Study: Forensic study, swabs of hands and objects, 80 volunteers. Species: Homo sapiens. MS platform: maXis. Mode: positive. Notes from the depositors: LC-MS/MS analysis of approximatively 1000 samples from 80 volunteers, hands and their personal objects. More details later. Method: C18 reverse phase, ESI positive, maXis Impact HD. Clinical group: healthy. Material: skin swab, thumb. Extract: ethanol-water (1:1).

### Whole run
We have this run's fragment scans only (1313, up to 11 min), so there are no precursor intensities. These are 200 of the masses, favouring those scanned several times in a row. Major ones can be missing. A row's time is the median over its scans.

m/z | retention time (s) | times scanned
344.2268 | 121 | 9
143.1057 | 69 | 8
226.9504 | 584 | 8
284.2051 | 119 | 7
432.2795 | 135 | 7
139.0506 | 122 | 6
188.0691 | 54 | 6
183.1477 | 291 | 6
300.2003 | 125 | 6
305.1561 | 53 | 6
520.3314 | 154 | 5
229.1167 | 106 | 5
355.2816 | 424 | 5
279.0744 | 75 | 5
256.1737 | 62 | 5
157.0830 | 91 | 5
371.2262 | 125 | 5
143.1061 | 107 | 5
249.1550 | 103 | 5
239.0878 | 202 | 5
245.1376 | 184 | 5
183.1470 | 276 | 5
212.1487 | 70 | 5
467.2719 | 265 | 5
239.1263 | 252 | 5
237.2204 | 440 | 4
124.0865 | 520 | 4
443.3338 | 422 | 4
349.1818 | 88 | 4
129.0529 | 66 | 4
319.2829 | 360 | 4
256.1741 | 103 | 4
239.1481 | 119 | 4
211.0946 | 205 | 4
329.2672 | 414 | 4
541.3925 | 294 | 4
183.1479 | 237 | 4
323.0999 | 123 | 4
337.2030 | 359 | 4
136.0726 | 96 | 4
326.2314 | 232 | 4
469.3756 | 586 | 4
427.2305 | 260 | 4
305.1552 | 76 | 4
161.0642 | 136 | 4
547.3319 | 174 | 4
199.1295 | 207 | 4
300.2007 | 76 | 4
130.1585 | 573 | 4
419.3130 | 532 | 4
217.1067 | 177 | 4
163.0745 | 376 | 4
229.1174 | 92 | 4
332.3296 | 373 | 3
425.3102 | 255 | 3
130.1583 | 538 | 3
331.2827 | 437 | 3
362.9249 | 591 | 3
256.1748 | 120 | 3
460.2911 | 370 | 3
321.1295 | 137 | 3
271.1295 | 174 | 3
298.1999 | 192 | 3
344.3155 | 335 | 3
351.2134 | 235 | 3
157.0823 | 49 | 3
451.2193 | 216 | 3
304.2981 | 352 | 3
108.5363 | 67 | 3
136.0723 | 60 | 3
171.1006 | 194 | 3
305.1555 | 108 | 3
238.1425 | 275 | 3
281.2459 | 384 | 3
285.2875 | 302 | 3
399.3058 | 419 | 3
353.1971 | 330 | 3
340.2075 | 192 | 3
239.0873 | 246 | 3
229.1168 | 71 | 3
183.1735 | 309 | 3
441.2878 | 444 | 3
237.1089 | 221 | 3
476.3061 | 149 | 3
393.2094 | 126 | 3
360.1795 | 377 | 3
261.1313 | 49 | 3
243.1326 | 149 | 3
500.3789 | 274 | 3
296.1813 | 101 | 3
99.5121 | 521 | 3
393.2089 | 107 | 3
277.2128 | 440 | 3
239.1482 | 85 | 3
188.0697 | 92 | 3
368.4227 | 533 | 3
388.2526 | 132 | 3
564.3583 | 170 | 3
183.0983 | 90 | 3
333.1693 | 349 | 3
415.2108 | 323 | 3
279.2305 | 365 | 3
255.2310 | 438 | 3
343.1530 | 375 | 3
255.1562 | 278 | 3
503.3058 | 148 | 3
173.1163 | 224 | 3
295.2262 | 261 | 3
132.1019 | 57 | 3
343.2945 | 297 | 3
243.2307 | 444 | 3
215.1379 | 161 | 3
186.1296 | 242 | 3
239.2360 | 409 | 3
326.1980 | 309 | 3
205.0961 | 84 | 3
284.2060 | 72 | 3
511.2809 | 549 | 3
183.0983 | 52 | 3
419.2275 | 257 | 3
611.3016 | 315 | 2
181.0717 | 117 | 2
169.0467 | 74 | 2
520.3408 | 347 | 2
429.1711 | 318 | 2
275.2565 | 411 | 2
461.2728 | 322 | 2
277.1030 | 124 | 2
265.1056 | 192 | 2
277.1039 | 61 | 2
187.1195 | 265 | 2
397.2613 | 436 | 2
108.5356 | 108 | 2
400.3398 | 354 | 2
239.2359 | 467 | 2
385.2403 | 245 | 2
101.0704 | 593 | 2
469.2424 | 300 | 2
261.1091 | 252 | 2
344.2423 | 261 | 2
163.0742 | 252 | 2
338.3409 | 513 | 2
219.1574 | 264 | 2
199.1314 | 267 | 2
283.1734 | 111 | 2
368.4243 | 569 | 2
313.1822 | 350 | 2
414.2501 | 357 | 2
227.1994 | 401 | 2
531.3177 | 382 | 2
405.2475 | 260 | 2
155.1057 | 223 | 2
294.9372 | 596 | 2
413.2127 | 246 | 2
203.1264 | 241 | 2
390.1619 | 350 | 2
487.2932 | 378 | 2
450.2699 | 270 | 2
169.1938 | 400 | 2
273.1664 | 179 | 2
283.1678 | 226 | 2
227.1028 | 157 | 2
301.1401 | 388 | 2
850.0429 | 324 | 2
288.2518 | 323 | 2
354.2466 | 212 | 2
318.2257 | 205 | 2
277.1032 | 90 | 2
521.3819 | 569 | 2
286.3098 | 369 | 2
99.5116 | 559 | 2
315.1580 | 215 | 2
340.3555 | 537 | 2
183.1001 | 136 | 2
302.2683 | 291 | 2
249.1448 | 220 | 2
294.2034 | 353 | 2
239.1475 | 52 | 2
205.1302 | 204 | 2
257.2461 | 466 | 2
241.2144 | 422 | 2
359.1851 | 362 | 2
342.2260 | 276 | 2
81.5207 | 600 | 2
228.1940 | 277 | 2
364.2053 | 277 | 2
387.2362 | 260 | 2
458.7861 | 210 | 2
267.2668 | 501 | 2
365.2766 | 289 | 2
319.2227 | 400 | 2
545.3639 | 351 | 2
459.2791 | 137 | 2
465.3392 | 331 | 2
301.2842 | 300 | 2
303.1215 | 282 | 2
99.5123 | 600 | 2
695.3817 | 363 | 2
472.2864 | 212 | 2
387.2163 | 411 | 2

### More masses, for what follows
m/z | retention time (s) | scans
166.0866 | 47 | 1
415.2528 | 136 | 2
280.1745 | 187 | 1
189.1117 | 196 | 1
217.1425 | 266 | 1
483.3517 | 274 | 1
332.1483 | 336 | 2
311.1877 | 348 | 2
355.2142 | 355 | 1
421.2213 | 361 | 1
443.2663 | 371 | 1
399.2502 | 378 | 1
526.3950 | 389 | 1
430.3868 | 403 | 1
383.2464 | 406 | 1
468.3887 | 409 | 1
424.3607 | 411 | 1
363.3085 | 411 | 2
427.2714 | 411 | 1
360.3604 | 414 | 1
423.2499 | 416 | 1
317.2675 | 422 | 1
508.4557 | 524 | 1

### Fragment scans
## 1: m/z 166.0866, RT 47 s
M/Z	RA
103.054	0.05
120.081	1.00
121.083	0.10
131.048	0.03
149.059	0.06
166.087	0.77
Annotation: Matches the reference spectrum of Phenylalanine. Formula C9H11NO2, ion [M+H]+, structure O=C(O)C(N)Cc1ccccc1.
Peak formulas, by exact mass: 103.054 C8H7+ (loss of CH5NO2); 120.081 C8H10N+ (loss of CH2O2); 131.048 C9H7O+ (loss of H2O + NH3); 149.059 C9H9O2+ (loss of NH3); 166.087 C9H12NO2+ (precursor)

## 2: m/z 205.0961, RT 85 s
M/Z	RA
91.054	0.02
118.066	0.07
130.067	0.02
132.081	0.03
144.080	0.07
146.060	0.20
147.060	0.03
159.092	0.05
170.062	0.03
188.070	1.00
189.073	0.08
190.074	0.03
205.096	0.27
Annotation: [M+H]+, C11H12N2O2, NC(Cc1c[nH]c2ccccc12)C(=O)O, Tryptophan [level 2] Ambiguous: O=C(O)CNCc1c[nH]c2ccccc12 fits too.
Peak formulas, by exact mass: 132.081 C9H10N+ (loss of C2H3NO2); 144.080 C10H10N+ (loss of CH3NO2); 146.060 C9H8NO+ (loss of C2H5NO); 159.092 C10H11N2+ (loss of CH2O2); 188.070 C11H10NO2+ (loss of NH3); 205.096 C11H13N2O2+ (precursor)

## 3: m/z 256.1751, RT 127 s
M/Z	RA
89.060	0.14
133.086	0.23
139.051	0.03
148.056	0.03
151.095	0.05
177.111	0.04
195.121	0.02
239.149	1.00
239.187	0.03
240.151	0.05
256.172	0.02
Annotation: [M+NH4]+ of C10H22O6, probably pentaethylene glycol, OCCOCCOCCOCCOCCO. (p = 0.88).
Peak formulas, by exact mass: 89.060 C4H9O2+; 133.086 C6H13O3+; 151.095 C6H15O4+; 177.111 C8H17O4+; 239.149 C10H23O6+ (loss of NH3)
Candidates for C10H22O6 [M+NH4]+, with the chance of each: 0.88 pentaethylene glycol, OCCOCCOCCOCCOCCO; 0.12 something else

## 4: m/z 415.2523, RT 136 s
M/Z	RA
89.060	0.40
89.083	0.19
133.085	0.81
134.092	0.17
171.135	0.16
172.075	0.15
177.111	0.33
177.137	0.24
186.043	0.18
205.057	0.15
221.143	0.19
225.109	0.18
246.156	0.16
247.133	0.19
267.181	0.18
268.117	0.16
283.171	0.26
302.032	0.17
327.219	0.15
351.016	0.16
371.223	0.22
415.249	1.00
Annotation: [M+H]+ of C18H38O10; best candidate, uncertain: Nonaethylene glycol, OCCOCCOCCOCCOCCOCCOCCOCCOCCO. Some main peaks are unassigned, so the spectrum may be mixed.

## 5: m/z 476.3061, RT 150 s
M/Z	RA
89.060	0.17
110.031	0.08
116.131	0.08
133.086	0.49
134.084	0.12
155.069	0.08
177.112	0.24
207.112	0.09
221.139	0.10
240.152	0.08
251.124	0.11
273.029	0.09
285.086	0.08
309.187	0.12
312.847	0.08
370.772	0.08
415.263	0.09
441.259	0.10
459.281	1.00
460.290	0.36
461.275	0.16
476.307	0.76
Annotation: [M+NH4]+ of C20H42O11, probably decaethylene glycol, OCCOCCOCCOCCOCCOCCOCCOCCOCCOCCO. (p = 0.85).
Peak formulas, by exact mass: 89.060 C4H9O2+; 133.086 C6H13O3+; 155.069 C8H11O3+; 177.112 C8H17O4+; 459.281 C20H43O11+ (loss of NH3); 476.307 C20H46NO11+ (precursor)
Candidates for C20H42O11 [M+NH4]+, with the chance of each: 0.85 decaethylene glycol, OCCOCCOCCOCCOCCOCCOCCOCCOCCOCCO; 0.15 something else

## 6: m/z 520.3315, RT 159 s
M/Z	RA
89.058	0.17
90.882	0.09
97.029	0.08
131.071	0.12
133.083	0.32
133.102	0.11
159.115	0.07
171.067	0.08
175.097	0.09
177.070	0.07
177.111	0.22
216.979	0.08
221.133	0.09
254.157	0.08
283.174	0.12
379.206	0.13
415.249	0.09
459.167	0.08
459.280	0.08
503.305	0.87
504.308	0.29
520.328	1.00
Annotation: C22H46O12, seen as [M+NH4]+; assigned to undecaethylene glycol, OCCOCCOCCOCCOCCOCCOCCOCCOCCOCCOCCO. (p = 0.95).
Peak formulas, by exact mass: 89.058 C4H9O2+; 133.102 C10H13+; 159.115 C12H15+; 175.097 C8H15O4+; 177.070 C14H9+; 177.111 C8H17O4+; 221.133 C17H17+; 254.157 C10H24NO6+; 283.174 C12H27O7+; 459.280 C20H43O11+ (loss of C2H7NO); 503.305 C22H47O12+ (loss of NH3); 520.328 C22H50NO12+ (precursor)
Candidates for C22H46O12 [M+NH4]+, with the chance of each: 0.95 undecaethylene glycol, OCCOCCOCCOCCOCCOCCOCCOCCOCCOCCOCCO; 0.05 something else

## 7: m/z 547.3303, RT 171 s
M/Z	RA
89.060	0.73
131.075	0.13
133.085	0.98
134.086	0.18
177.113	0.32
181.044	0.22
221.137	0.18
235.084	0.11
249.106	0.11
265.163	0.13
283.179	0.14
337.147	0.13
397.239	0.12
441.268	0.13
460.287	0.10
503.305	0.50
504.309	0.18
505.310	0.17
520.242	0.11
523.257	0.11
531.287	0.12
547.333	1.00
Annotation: [M+H]+ of C24H50O13, probably dodecaethylene glycol, OCCOCCOCCOCCOCCOCCOCCOCCOCCOCCOCCOCCO. A better scan would help confirm this. (p = 0.73).
Peak formulas, by exact mass: 89.060 C4H9O2+; 133.085 C6H13O3+; 177.113 C8H17O4+; 221.137 C10H21O5+; 265.163 C12H25O6+; 441.268 C20H41O10+; 503.305 C22H47O12+ (loss of C2H4O); 547.333 C24H51O13+ (precursor)
Candidates for C24H50O13 [M+H]+, with the chance of each: 0.73 dodecaethylene glycol, OCCOCCOCCOCCOCCOCCOCCOCCOCCOCCOCCOCCO; 0.27 something else

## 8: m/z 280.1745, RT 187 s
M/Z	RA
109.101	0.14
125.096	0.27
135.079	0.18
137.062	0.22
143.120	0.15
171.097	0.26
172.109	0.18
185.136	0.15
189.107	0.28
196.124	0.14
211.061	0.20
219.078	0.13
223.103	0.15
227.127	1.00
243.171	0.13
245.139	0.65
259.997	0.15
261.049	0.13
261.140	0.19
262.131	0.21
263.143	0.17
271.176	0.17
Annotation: A weak lead: MG 9:1;O2, C12H22O6, [M+NH4]+. Some main peaks are unassigned, so the spectrum may be mixed.

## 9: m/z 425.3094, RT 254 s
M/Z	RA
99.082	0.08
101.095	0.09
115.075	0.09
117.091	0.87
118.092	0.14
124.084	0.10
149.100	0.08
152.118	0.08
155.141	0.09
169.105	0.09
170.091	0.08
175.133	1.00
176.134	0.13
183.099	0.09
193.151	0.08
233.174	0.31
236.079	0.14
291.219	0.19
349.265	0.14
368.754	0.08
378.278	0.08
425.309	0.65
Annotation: [M+H]+ of C21H44O8, probably PPG (7), CC(O)COC(C)COC(C)COC(C)COC(C)COC(C)COC(C)CO. (p = 0.85).
Peak formulas, by exact mass: 101.095 C6H13O+; 115.075 C6H11O2+; 117.091 C6H13O2+; 175.133 C9H19O3+; 233.174 C12H25O4+; 425.309 C21H45O8+ (precursor)
Candidates for C21H44O8 [M+H]+, with the chance of each: 0.85 PPG (7), CC(O)COC(C)COC(C)COC(C)COC(C)COC(C)COC(C)CO; 0.15 something else

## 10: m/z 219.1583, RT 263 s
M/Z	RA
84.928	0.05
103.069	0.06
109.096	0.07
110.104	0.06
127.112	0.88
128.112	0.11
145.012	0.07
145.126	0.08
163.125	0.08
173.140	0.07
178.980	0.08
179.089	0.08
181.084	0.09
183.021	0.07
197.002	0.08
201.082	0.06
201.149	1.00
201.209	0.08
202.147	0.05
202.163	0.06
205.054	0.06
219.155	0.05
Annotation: A weak lead: MG 8:0, C11H22O4, [M+H]+. (p = 0.56).
Peak formulas, by exact mass: 127.112 C8H15O+ (loss of C3H8O3); 201.149 C11H21O3+ (loss of H2O)

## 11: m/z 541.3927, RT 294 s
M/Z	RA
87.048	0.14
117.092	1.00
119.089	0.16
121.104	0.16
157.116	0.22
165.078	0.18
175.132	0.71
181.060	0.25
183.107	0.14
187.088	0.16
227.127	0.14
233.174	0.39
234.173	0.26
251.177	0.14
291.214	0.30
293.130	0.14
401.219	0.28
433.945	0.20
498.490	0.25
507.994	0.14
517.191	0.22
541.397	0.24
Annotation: [M+H]+ of C27H56O10, probably PPG (9), CC(O)COC(C)COC(C)COC(C)COC(C)COC(C)COC(C)COC(C)COC(C)CO. Some main peaks are unassigned, so the spectrum may be mixed.

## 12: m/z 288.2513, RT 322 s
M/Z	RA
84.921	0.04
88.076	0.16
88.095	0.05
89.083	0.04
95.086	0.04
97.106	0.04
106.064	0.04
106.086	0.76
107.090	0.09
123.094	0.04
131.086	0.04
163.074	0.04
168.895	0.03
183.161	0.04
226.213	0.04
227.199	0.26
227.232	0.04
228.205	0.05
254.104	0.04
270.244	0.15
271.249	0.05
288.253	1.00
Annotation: Tentatively Lauryl diethanolamide, CCCCCCCCCCCC(=O)N(CCO)CCO or a related isomer (C16H33NO3, [M+H]+). (p = 0.64). Likely class: Fatty Acyls.
Peak formulas, by exact mass: 88.076 C4H10NO+; 95.086 C7H11+; 106.064 C7H8N+; 106.086 C4H12NO2+; 131.086 C10H11+; 227.199 C14H27O2+ (loss of C2H7NO); 288.253 C16H34NO3+ (precursor)

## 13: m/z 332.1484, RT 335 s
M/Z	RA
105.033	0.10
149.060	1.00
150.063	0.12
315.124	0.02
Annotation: C18H18O5, seen as [M+NH4]+; assigned to Diethylene glycol dibenzoate, O=C(OCCOCCOC(=O)c1ccccc1)c1ccccc1. (p = 0.97).
Peak formulas, by exact mass: 105.033 C7H5O+ benzoyl; 149.060 C9H9O2+
Candidates for C18H18O5 [M+NH4]+, with the chance of each: 0.97 Diethylene glycol dibenzoate, O=C(OCCOCCOC(=O)c1ccccc1)c1ccccc1; 0.03 something else

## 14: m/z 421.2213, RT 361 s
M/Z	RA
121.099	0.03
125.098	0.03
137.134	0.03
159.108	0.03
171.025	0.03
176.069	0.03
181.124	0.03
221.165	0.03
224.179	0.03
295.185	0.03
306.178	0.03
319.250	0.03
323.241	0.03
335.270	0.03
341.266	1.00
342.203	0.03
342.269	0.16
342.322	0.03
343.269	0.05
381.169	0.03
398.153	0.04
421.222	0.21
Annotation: Tentatively 2-[2-(2-dodecoxyethoxy)ethoxy]ethyl hydrogen sulfate, CCCCCCCCCCCCOCCOCCOCCOS(=O)(=O)O or a related isomer (C18H38O7S, [M+Na]+). (p = 0.50).
Peak formulas, by exact mass: 341.266 C18H38NaO4+ (loss of SO3); 421.222 C18H38NaO7S+ (precursor)

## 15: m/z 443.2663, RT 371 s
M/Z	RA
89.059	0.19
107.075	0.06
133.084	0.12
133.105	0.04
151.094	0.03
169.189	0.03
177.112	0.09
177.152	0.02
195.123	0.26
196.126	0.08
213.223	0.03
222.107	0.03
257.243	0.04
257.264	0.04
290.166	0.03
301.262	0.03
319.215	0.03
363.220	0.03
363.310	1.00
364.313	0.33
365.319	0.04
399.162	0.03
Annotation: [M+H]+ of C20H42O8S; probably CCCCCCCCCCCCOCCOCCOCCOCCOS(=O)(=O)O or a near isomer. (p = 0.73). Likely class: Organic sulfuric acids and derivatives.
Peak formulas, by exact mass: 89.059 C4H9O2+; 177.112 C8H17O4+; 195.123 C8H19O5+; 363.310 C20H43O5+ (loss of SO3)

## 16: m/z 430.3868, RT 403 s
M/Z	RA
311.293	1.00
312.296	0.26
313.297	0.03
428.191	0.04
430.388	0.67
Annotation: Tentatively bis(2-hydroxyethyl)-methyl-(2-octadecanoyloxyethyl)azanium, CCCCCCCCCCCCCCCCCC(=O)OCC[N+](C)(CCO)CCO or a related isomer (C25H52NO4, [M]+). (p = 0.60).
Peak formulas, by exact mass: 311.293 C20H39O2+; 430.388 C25H52NO4+ (precursor)

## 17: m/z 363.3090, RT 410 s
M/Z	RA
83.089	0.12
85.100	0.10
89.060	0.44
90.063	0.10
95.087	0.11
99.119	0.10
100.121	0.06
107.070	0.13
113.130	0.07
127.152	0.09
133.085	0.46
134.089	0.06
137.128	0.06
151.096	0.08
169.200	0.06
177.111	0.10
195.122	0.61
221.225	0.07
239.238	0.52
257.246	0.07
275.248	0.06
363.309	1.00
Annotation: Tentatively 3,6,9,12-Tetraoxatetracosan-1-ol, CCCCCCCCCCCCOCCOCCOCCOCCO or a related isomer (C20H42O5, [M+H]+). (p = 0.69).
Peak formulas, by exact mass: 85.100 C6H13+; 107.070 C4H11O3+; 151.096 C6H15O4+; 195.122 C8H19O5+; 257.246 C16H33O2+; 363.309 C20H43O5+ (precursor)
Candidates for C20H42O5 [M+H]+, with the chance of each: 0.21 3,6,9,12-Tetraoxatetracosan-1-ol, CCCCCCCCCCCCOCCOCCOCCOCCO; 0.04 2-[2-[2-[2-(3-ethyldecoxy)ethoxy]ethoxy]ethoxy]ethanol, CCCCCCCC(CC)CCOCCOCCOCCOCCO; 0.03 2-[2-[2-[2-(4-methylundecoxy)ethoxy]ethoxy]ethoxy]ethanol, CCCCCCCC(C)CCCOCCOCCOCCOCCO; 0.72 something else

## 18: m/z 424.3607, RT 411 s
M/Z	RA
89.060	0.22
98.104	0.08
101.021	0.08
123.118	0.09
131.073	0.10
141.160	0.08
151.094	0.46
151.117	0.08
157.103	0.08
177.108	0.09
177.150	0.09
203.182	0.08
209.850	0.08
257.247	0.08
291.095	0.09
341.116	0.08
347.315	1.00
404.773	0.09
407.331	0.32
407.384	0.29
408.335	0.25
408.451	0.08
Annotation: Tentatively Laureth-5, CCCCCCCCCCCCOCCOCCOCCOCCOCCO or a related isomer (C22H46O6, [M+NH4]+).

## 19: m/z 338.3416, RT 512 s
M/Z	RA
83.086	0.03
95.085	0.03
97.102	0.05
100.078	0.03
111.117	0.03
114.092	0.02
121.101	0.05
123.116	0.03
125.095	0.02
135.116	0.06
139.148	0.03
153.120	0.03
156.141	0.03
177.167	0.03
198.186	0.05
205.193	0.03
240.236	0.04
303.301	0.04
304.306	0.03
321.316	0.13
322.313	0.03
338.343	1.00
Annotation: Likely the lipid FA 22:1 amide (C22H43NO, [M+H]+). (p = 0.90).
Peak formulas, by exact mass: 83.086 C6H11+; 95.085 C7H11+; 111.117 C8H15+; 114.092 C6H12NO+; 121.101 C9H13+; 123.116 C9H15+; 125.095 C8H13O+; 135.116 C10H15+; 139.148 C10H19+; 198.186 C12H24NO+; 321.316 C22H41O+ (loss of NH3); 338.343 C22H44NO+ (precursor)

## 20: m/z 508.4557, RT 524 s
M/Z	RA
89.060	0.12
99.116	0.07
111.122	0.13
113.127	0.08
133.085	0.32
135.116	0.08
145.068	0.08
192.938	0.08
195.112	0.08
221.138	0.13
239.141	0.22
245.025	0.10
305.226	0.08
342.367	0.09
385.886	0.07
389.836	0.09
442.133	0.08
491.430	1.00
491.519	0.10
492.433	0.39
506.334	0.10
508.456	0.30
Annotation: Tentatively 2-[2-[2-[2-(2-octadecoxyethoxy)ethoxy]ethoxy]ethoxy]ethanol, CCCCCCCCCCCCCCCCCCOCCOCCOCCOCCOCCO or a related isomer (C28H58O6, [M+NH4]+). A better scan would help confirm this. (p = 0.50).
Peak formulas, by exact mass: 99.116 C7H15+; 135.116 C10H15+; 491.430 C28H59O6+ (loss of NH3); 508.456 C28H62NO6+ (precursor)
Candidates for C28H58O6 [M+NH4]+, with the chance of each: 0.40 2-[2-[2-[2-(2-octadecoxyethoxy)ethoxy]ethoxy]ethoxy]ethanol, CCCCCCCCCCCCCCCCCCOCCOCCOCCOCCOCCO; 0.60 something else

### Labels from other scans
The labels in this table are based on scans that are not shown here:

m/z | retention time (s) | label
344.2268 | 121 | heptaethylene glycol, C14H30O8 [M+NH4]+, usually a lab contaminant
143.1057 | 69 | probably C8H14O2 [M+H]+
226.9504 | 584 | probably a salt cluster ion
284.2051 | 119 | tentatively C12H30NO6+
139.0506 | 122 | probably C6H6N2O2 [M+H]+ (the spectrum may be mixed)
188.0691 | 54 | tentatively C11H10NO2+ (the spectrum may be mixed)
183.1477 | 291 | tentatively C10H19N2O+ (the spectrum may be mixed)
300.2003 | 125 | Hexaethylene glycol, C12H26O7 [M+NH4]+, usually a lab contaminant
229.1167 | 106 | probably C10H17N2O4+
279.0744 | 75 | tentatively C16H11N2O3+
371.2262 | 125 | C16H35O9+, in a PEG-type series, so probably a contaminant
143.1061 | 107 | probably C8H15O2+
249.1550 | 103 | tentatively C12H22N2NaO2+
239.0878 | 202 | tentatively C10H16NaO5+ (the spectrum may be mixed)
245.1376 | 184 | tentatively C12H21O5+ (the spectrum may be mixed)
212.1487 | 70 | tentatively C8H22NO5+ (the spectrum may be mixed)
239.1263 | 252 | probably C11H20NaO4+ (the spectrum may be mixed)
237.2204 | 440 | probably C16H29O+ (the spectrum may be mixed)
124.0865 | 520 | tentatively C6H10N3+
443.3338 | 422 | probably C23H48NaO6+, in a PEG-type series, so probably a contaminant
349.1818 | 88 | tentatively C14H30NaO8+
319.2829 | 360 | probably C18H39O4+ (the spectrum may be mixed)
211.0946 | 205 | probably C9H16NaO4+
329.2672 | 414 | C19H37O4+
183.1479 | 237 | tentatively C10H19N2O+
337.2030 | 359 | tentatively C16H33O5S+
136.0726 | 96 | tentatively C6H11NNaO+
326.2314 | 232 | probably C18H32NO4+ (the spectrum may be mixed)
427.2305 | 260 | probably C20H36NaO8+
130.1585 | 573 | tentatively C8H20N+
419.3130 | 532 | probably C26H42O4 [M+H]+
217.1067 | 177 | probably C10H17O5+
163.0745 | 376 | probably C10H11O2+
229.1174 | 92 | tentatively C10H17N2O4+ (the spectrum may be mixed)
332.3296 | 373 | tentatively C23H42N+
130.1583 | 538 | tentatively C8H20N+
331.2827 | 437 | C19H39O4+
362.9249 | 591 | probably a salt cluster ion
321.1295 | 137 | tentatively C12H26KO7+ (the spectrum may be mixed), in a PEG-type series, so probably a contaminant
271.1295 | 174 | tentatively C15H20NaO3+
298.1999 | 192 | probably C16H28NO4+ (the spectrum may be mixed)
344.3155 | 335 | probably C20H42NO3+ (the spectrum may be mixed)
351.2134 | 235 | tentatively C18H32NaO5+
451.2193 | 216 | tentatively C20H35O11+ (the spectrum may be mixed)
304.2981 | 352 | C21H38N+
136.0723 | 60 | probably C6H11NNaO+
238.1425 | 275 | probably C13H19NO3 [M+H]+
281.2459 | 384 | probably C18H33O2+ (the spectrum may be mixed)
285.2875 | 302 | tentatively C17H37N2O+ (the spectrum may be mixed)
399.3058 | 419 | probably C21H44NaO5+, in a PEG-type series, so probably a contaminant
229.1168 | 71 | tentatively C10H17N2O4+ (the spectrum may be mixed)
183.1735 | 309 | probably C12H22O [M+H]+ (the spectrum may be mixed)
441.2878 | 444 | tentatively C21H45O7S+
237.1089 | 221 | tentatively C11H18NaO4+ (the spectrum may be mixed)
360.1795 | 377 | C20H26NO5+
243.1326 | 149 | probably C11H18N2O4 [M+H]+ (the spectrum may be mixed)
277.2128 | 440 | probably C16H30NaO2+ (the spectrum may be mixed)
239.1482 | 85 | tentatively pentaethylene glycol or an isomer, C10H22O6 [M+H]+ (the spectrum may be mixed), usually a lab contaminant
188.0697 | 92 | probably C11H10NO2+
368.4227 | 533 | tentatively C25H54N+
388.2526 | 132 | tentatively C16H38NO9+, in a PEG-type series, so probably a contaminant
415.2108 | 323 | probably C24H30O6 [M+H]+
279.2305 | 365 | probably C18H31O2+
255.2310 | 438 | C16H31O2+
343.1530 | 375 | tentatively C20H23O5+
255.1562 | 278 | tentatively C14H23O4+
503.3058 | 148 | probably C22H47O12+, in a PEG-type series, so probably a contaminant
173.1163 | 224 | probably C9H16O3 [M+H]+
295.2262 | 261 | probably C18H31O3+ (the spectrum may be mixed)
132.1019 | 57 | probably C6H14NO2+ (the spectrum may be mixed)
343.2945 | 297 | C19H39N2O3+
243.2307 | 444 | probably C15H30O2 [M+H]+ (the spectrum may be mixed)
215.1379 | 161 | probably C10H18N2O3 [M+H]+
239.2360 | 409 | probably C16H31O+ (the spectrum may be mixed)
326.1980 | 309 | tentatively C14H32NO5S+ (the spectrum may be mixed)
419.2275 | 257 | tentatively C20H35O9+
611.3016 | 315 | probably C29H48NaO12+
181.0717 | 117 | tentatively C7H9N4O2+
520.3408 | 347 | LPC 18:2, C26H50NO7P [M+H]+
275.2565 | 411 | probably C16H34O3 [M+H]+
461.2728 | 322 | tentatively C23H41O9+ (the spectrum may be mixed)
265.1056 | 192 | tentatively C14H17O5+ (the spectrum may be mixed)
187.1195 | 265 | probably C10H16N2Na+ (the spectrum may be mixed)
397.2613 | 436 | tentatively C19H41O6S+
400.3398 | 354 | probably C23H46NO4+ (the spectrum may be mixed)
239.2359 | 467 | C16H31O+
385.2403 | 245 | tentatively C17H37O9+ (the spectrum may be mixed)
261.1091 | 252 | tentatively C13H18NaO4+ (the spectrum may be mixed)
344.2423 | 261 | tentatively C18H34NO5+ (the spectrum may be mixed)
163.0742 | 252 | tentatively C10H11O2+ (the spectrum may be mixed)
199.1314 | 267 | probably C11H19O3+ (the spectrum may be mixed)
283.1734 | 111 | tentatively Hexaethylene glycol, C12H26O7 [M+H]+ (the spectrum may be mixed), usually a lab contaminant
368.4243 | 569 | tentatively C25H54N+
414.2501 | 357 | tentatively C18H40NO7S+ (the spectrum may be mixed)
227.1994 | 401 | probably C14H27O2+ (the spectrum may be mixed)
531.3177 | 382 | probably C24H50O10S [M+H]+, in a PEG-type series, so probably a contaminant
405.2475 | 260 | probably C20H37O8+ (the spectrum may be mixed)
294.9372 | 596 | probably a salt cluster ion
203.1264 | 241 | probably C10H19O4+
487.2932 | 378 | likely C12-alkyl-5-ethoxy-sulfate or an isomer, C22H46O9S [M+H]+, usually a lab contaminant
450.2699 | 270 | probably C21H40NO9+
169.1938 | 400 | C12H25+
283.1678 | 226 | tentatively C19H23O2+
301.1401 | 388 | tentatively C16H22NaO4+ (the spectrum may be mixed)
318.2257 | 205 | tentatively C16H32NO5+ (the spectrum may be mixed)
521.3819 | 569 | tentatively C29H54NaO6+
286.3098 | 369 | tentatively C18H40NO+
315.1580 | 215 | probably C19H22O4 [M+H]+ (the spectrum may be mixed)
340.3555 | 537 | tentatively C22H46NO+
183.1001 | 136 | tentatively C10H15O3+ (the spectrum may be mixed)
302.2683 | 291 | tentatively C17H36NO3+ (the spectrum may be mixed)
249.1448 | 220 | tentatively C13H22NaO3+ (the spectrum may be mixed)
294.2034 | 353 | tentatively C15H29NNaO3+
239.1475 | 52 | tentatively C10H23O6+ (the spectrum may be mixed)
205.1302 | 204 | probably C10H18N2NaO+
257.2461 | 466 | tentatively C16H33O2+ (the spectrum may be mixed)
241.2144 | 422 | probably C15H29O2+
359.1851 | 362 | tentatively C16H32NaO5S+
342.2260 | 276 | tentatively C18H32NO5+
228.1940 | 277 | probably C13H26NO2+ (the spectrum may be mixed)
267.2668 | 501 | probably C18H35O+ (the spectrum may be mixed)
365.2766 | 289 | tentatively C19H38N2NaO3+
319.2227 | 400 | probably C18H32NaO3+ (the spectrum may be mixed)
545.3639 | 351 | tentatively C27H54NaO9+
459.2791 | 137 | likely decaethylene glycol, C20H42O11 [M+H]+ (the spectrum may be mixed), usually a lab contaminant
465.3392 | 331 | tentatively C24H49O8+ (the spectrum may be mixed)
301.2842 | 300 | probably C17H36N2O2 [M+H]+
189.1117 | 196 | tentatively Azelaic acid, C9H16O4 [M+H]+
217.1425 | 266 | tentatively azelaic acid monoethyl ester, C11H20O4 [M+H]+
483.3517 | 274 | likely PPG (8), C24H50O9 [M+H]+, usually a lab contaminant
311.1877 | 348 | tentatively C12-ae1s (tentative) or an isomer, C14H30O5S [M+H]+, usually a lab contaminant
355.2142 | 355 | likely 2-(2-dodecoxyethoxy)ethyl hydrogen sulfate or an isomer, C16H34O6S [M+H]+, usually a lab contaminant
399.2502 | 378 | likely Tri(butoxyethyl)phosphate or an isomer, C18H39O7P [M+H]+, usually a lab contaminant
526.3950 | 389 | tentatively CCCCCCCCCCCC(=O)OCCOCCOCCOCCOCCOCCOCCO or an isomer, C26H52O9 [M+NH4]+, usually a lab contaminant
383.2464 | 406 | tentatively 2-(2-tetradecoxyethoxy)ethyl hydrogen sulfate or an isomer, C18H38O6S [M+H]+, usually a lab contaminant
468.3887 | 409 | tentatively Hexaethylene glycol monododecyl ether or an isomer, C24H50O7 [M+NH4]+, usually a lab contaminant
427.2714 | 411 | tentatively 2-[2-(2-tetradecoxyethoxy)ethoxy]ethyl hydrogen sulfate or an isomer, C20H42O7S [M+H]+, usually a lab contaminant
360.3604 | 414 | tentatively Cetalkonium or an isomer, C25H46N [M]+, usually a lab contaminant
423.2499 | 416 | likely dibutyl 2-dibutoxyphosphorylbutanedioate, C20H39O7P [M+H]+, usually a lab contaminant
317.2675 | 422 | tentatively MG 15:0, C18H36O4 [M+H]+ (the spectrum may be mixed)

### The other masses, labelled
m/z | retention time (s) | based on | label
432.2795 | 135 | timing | probably [M+NH4]+ of the molecule that gives 415.2528 (tentatively Nonaethylene glycol), usually a lab contaminant
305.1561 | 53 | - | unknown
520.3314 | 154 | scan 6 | undecaethylene glycol, C22H46O12 [M+NH4]+, usually a lab contaminant
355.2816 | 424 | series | likely an ethoxylated polymer, one of a series 44.026 Da apart in neutral mass
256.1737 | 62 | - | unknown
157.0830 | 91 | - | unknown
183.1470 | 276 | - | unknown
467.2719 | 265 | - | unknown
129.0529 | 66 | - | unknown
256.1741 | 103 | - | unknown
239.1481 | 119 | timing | probably [M+H]+ of the molecule that gives 256.1748 (likely pentaethylene glycol), usually a lab contaminant
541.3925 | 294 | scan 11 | likely PPG (9), C27H56O10 [M+H]+ (the spectrum may be mixed), usually a lab contaminant
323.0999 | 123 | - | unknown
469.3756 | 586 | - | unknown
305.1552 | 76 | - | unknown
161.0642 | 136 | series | likely an ethoxylated polymer, one of a series 44.026 Da apart in neutral mass
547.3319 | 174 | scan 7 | likely dodecaethylene glycol, C24H50O13 [M+H]+, usually a lab contaminant
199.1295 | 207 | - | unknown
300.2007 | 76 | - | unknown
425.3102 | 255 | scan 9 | likely PPG (7), C21H44O8 [M+H]+, usually a lab contaminant
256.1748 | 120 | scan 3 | likely pentaethylene glycol, C10H22O6 [M+NH4]+, usually a lab contaminant
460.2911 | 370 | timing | probably [M+NH4]+ of the molecule that gives 443.2663 (likely CCCCCCCCCCCCOCCOCCOCCOCCOS(=O)(=O)O or an isomer), usually a lab contaminant
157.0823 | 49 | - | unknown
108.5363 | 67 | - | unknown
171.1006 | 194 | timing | probably [M+H-H2O]+ of the molecule that gives 189.1117 (tentatively Azelaic acid)
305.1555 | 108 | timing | probably [M+Na]+ of the molecule that gives 283.1734 (tentatively Hexaethylene glycol), usually a lab contaminant
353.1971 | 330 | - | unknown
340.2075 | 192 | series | likely an ethoxylated polymer, one of a series 44.026 Da apart in neutral mass
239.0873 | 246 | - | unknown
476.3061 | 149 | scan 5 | likely decaethylene glycol, C20H42O11 [M+NH4]+, usually a lab contaminant
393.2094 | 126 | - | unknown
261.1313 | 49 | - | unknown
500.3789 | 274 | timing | probably [M+NH4]+ of the molecule that gives 483.3517 (likely PPG (8)), usually a lab contaminant
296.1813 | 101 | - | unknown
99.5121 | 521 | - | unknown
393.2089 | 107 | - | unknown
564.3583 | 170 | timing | probably [M+NH4]+ of the molecule that gives 547.3319 (likely dodecaethylene glycol), usually a lab contaminant
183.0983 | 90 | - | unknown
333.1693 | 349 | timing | probably [M+Na]+ of the molecule that gives 311.1877 (tentatively C12-ae1s (tentative) or an isomer), usually a lab contaminant
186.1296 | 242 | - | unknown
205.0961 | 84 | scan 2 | putatively Tryptophan or an isomer, C11H12N2O2 [M+H]+
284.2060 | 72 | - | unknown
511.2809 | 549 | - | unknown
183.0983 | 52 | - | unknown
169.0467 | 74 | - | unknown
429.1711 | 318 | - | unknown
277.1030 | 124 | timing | probably [M+K]+ of the molecule that gives 256.1748 (likely pentaethylene glycol), usually a lab contaminant
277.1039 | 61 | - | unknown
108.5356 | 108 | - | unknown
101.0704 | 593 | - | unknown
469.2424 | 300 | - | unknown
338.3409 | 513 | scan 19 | likely FA 22:1 amide, C22H43NO [M+H]+, usually a lab contaminant
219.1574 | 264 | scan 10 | tentatively MG 8:0, C11H22O4 [M+H]+
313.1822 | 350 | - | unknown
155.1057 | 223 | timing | probably [M+H-H2O]+ of the molecule that gives 173.1163 (C9H16O3)
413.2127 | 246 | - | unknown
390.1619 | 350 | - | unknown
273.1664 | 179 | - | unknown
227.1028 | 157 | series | likely an ethoxylated polymer, one of a series 44.026 Da apart in neutral mass
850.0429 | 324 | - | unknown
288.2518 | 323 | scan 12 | tentatively Lauryl diethanolamide or an isomer, C16H33NO3 [M+H]+, usually a lab contaminant
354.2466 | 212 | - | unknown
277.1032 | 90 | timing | probably [M+K]+ of the molecule that gives 239.1482 (tentatively pentaethylene glycol or an isomer), usually a lab contaminant
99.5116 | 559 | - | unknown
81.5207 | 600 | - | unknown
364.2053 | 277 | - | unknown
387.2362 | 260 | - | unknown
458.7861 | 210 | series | likely an ethoxylated polymer, one of a series 44.026 Da apart in neutral mass
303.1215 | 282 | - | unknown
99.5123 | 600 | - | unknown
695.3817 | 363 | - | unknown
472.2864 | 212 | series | likely an ethoxylated polymer, one of a series 44.026 Da apart in neutral mass
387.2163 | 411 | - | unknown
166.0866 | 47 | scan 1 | putatively Phenylalanine, C9H11NO2 [M+H]+
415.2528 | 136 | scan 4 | tentatively Nonaethylene glycol, C18H38O10 [M+H]+ (the spectrum may be mixed), usually a lab contaminant
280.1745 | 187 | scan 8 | tentatively MG 9:1;O2, C12H22O6 [M+NH4]+ (the spectrum may be mixed)
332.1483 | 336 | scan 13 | Diethylene glycol dibenzoate, C18H18O5 [M+NH4]+, usually a lab contaminant
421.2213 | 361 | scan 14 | tentatively 2-[2-(2-dodecoxyethoxy)ethoxy]ethyl hydrogen sulfate or an isomer, C18H38O7S [M+Na]+, usually a lab contaminant
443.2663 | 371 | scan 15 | likely CCCCCCCCCCCCOCCOCCOCCOCCOS(=O)(=O)O or an isomer, C20H42O8S [M+H]+, usually a lab contaminant
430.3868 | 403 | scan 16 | tentatively bis(2-hydroxyethyl)-methyl-(2-octadecanoyloxyethyl)azanium or an isomer, C25H52NO4 [M]+, usually a lab contaminant
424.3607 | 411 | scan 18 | tentatively Laureth-5 or an isomer, C22H46O6 [M+NH4]+, usually a lab contaminant
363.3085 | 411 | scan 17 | tentatively 3,6,9,12-Tetraoxatetracosan-1-ol or an isomer, C20H42O5 [M+H]+, usually a lab contaminant
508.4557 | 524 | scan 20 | tentatively 2-[2-[2-[2-(2-octadecoxyethoxy)ethoxy]ethoxy]ethoxy]ethanol or an isomer, C28H58O6 [M+NH4]+, usually a lab contaminant

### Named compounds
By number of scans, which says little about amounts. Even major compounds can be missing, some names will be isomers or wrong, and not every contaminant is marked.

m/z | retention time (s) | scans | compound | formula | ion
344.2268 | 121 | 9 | heptaethylene glycol, usually a lab contaminant | C14H30O8 | [M+NH4]+
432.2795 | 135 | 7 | tentatively Nonaethylene glycol (the spectrum may be mixed), usually a lab contaminant | C18H38O10 | probably [M+NH4]+
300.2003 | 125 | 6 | Hexaethylene glycol, usually a lab contaminant | C12H26O7 | [M+NH4]+
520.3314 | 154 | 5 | undecaethylene glycol, usually a lab contaminant | C22H46O12 | [M+NH4]+
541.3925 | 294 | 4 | likely PPG (9) (the spectrum may be mixed), usually a lab contaminant | C27H56O10 | [M+H]+
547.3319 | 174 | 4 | likely dodecaethylene glycol, usually a lab contaminant | C24H50O13 | [M+H]+
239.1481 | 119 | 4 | likely pentaethylene glycol, usually a lab contaminant | C10H22O6 | probably [M+H]+
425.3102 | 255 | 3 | likely PPG (7), usually a lab contaminant | C21H44O8 | [M+H]+
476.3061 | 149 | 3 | likely decaethylene glycol, usually a lab contaminant | C20H42O11 | [M+NH4]+
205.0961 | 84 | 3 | putatively Tryptophan or an isomer | C11H12N2O2 | [M+H]+
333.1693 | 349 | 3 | tentatively C12-ae1s (tentative) or an isomer, usually a lab contaminant | C14H30O5S | probably [M+Na]+
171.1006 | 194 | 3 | tentatively Azelaic acid | C9H16O4 | probably [M+H-H2O]+
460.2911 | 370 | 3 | likely CCCCCCCCCCCCOCCOCCOCCOCCOS(=O)(=O)O or an isomer, usually a lab contaminant | C20H42O8S | probably [M+NH4]+
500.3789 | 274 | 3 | likely PPG (8), usually a lab contaminant | C24H50O9 | probably [M+NH4]+
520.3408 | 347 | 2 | LPC 18:2 | C26H50NO7P | [M+H]+
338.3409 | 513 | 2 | likely FA 22:1 amide, usually a lab contaminant | C22H43NO | [M+H]+
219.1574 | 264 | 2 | tentatively MG 8:0 | C11H22O4 | [M+H]+
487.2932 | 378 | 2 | likely C12-alkyl-5-ethoxy-sulfate or an isomer, usually a lab contaminant | C22H46O9S | [M+H]+
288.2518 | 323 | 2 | tentatively Lauryl diethanolamide or an isomer, usually a lab contaminant | C16H33NO3 | [M+H]+
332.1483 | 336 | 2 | Diethylene glycol dibenzoate, usually a lab contaminant | C18H18O5 | [M+NH4]+
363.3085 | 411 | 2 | tentatively 3,6,9,12-Tetraoxatetracosan-1-ol or an isomer, usually a lab contaminant | C20H42O5 | [M+H]+
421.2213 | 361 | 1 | tentatively 2-[2-(2-dodecoxyethoxy)ethoxy]ethyl hydrogen sulfate or an isomer, usually a lab contaminant | C18H38O7S | [M+Na]+
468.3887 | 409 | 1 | tentatively Hexaethylene glycol monododecyl ether or an isomer, usually a lab contaminant | C24H50O7 | [M+NH4]+
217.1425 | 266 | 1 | tentatively azelaic acid monoethyl ester | C11H20O4 | [M+H]+
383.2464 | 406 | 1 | tentatively 2-(2-tetradecoxyethoxy)ethyl hydrogen sulfate or an isomer, usually a lab contaminant | C18H38O6S | [M+H]+
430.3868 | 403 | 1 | tentatively bis(2-hydroxyethyl)-methyl-(2-octadecanoyloxyethyl)azanium or an isomer, usually a lab contaminant | C25H52NO4 | [M]+
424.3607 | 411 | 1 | tentatively Laureth-5 or an isomer, usually a lab contaminant | C22H46O6 | [M+NH4]+
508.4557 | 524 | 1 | tentatively 2-[2-[2-[2-(2-octadecoxyethoxy)ethoxy]ethoxy]ethoxy]ethanol or an isomer, usually a lab contaminant | C28H58O6 | [M+NH4]+
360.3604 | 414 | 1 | tentatively Cetalkonium or an isomer, usually a lab contaminant | C25H46N | [M]+
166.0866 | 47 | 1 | putatively Phenylalanine | C9H11NO2 | [M+H]+
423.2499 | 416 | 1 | likely dibutyl 2-dibutoxyphosphorylbutanedioate, usually a lab contaminant | C20H39O7P | [M+H]+
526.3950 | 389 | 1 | tentatively CCCCCCCCCCCC(=O)OCCOCCOCCOCCOCCOCCOCCO or an isomer, usually a lab contaminant | C26H52O9 | [M+NH4]+
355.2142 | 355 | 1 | likely 2-(2-dodecoxyethoxy)ethyl hydrogen sulfate or an isomer, usually a lab contaminant | C16H34O6S | [M+H]+
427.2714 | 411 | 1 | tentatively 2-[2-(2-tetradecoxyethoxy)ethoxy]ethyl hydrogen sulfate or an isomer, usually a lab contaminant | C20H42O7S | [M+H]+
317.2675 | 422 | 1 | tentatively MG 15:0 (the spectrum may be mixed) | C18H36O4 | [M+H]+
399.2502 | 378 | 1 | likely Tri(butoxyethyl)phosphate or an isomer, usually a lab contaminant | C18H39O7P | [M+H]+
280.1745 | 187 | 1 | tentatively MG 9:1;O2 (the spectrum may be mixed) | C12H22O6 | [M+NH4]+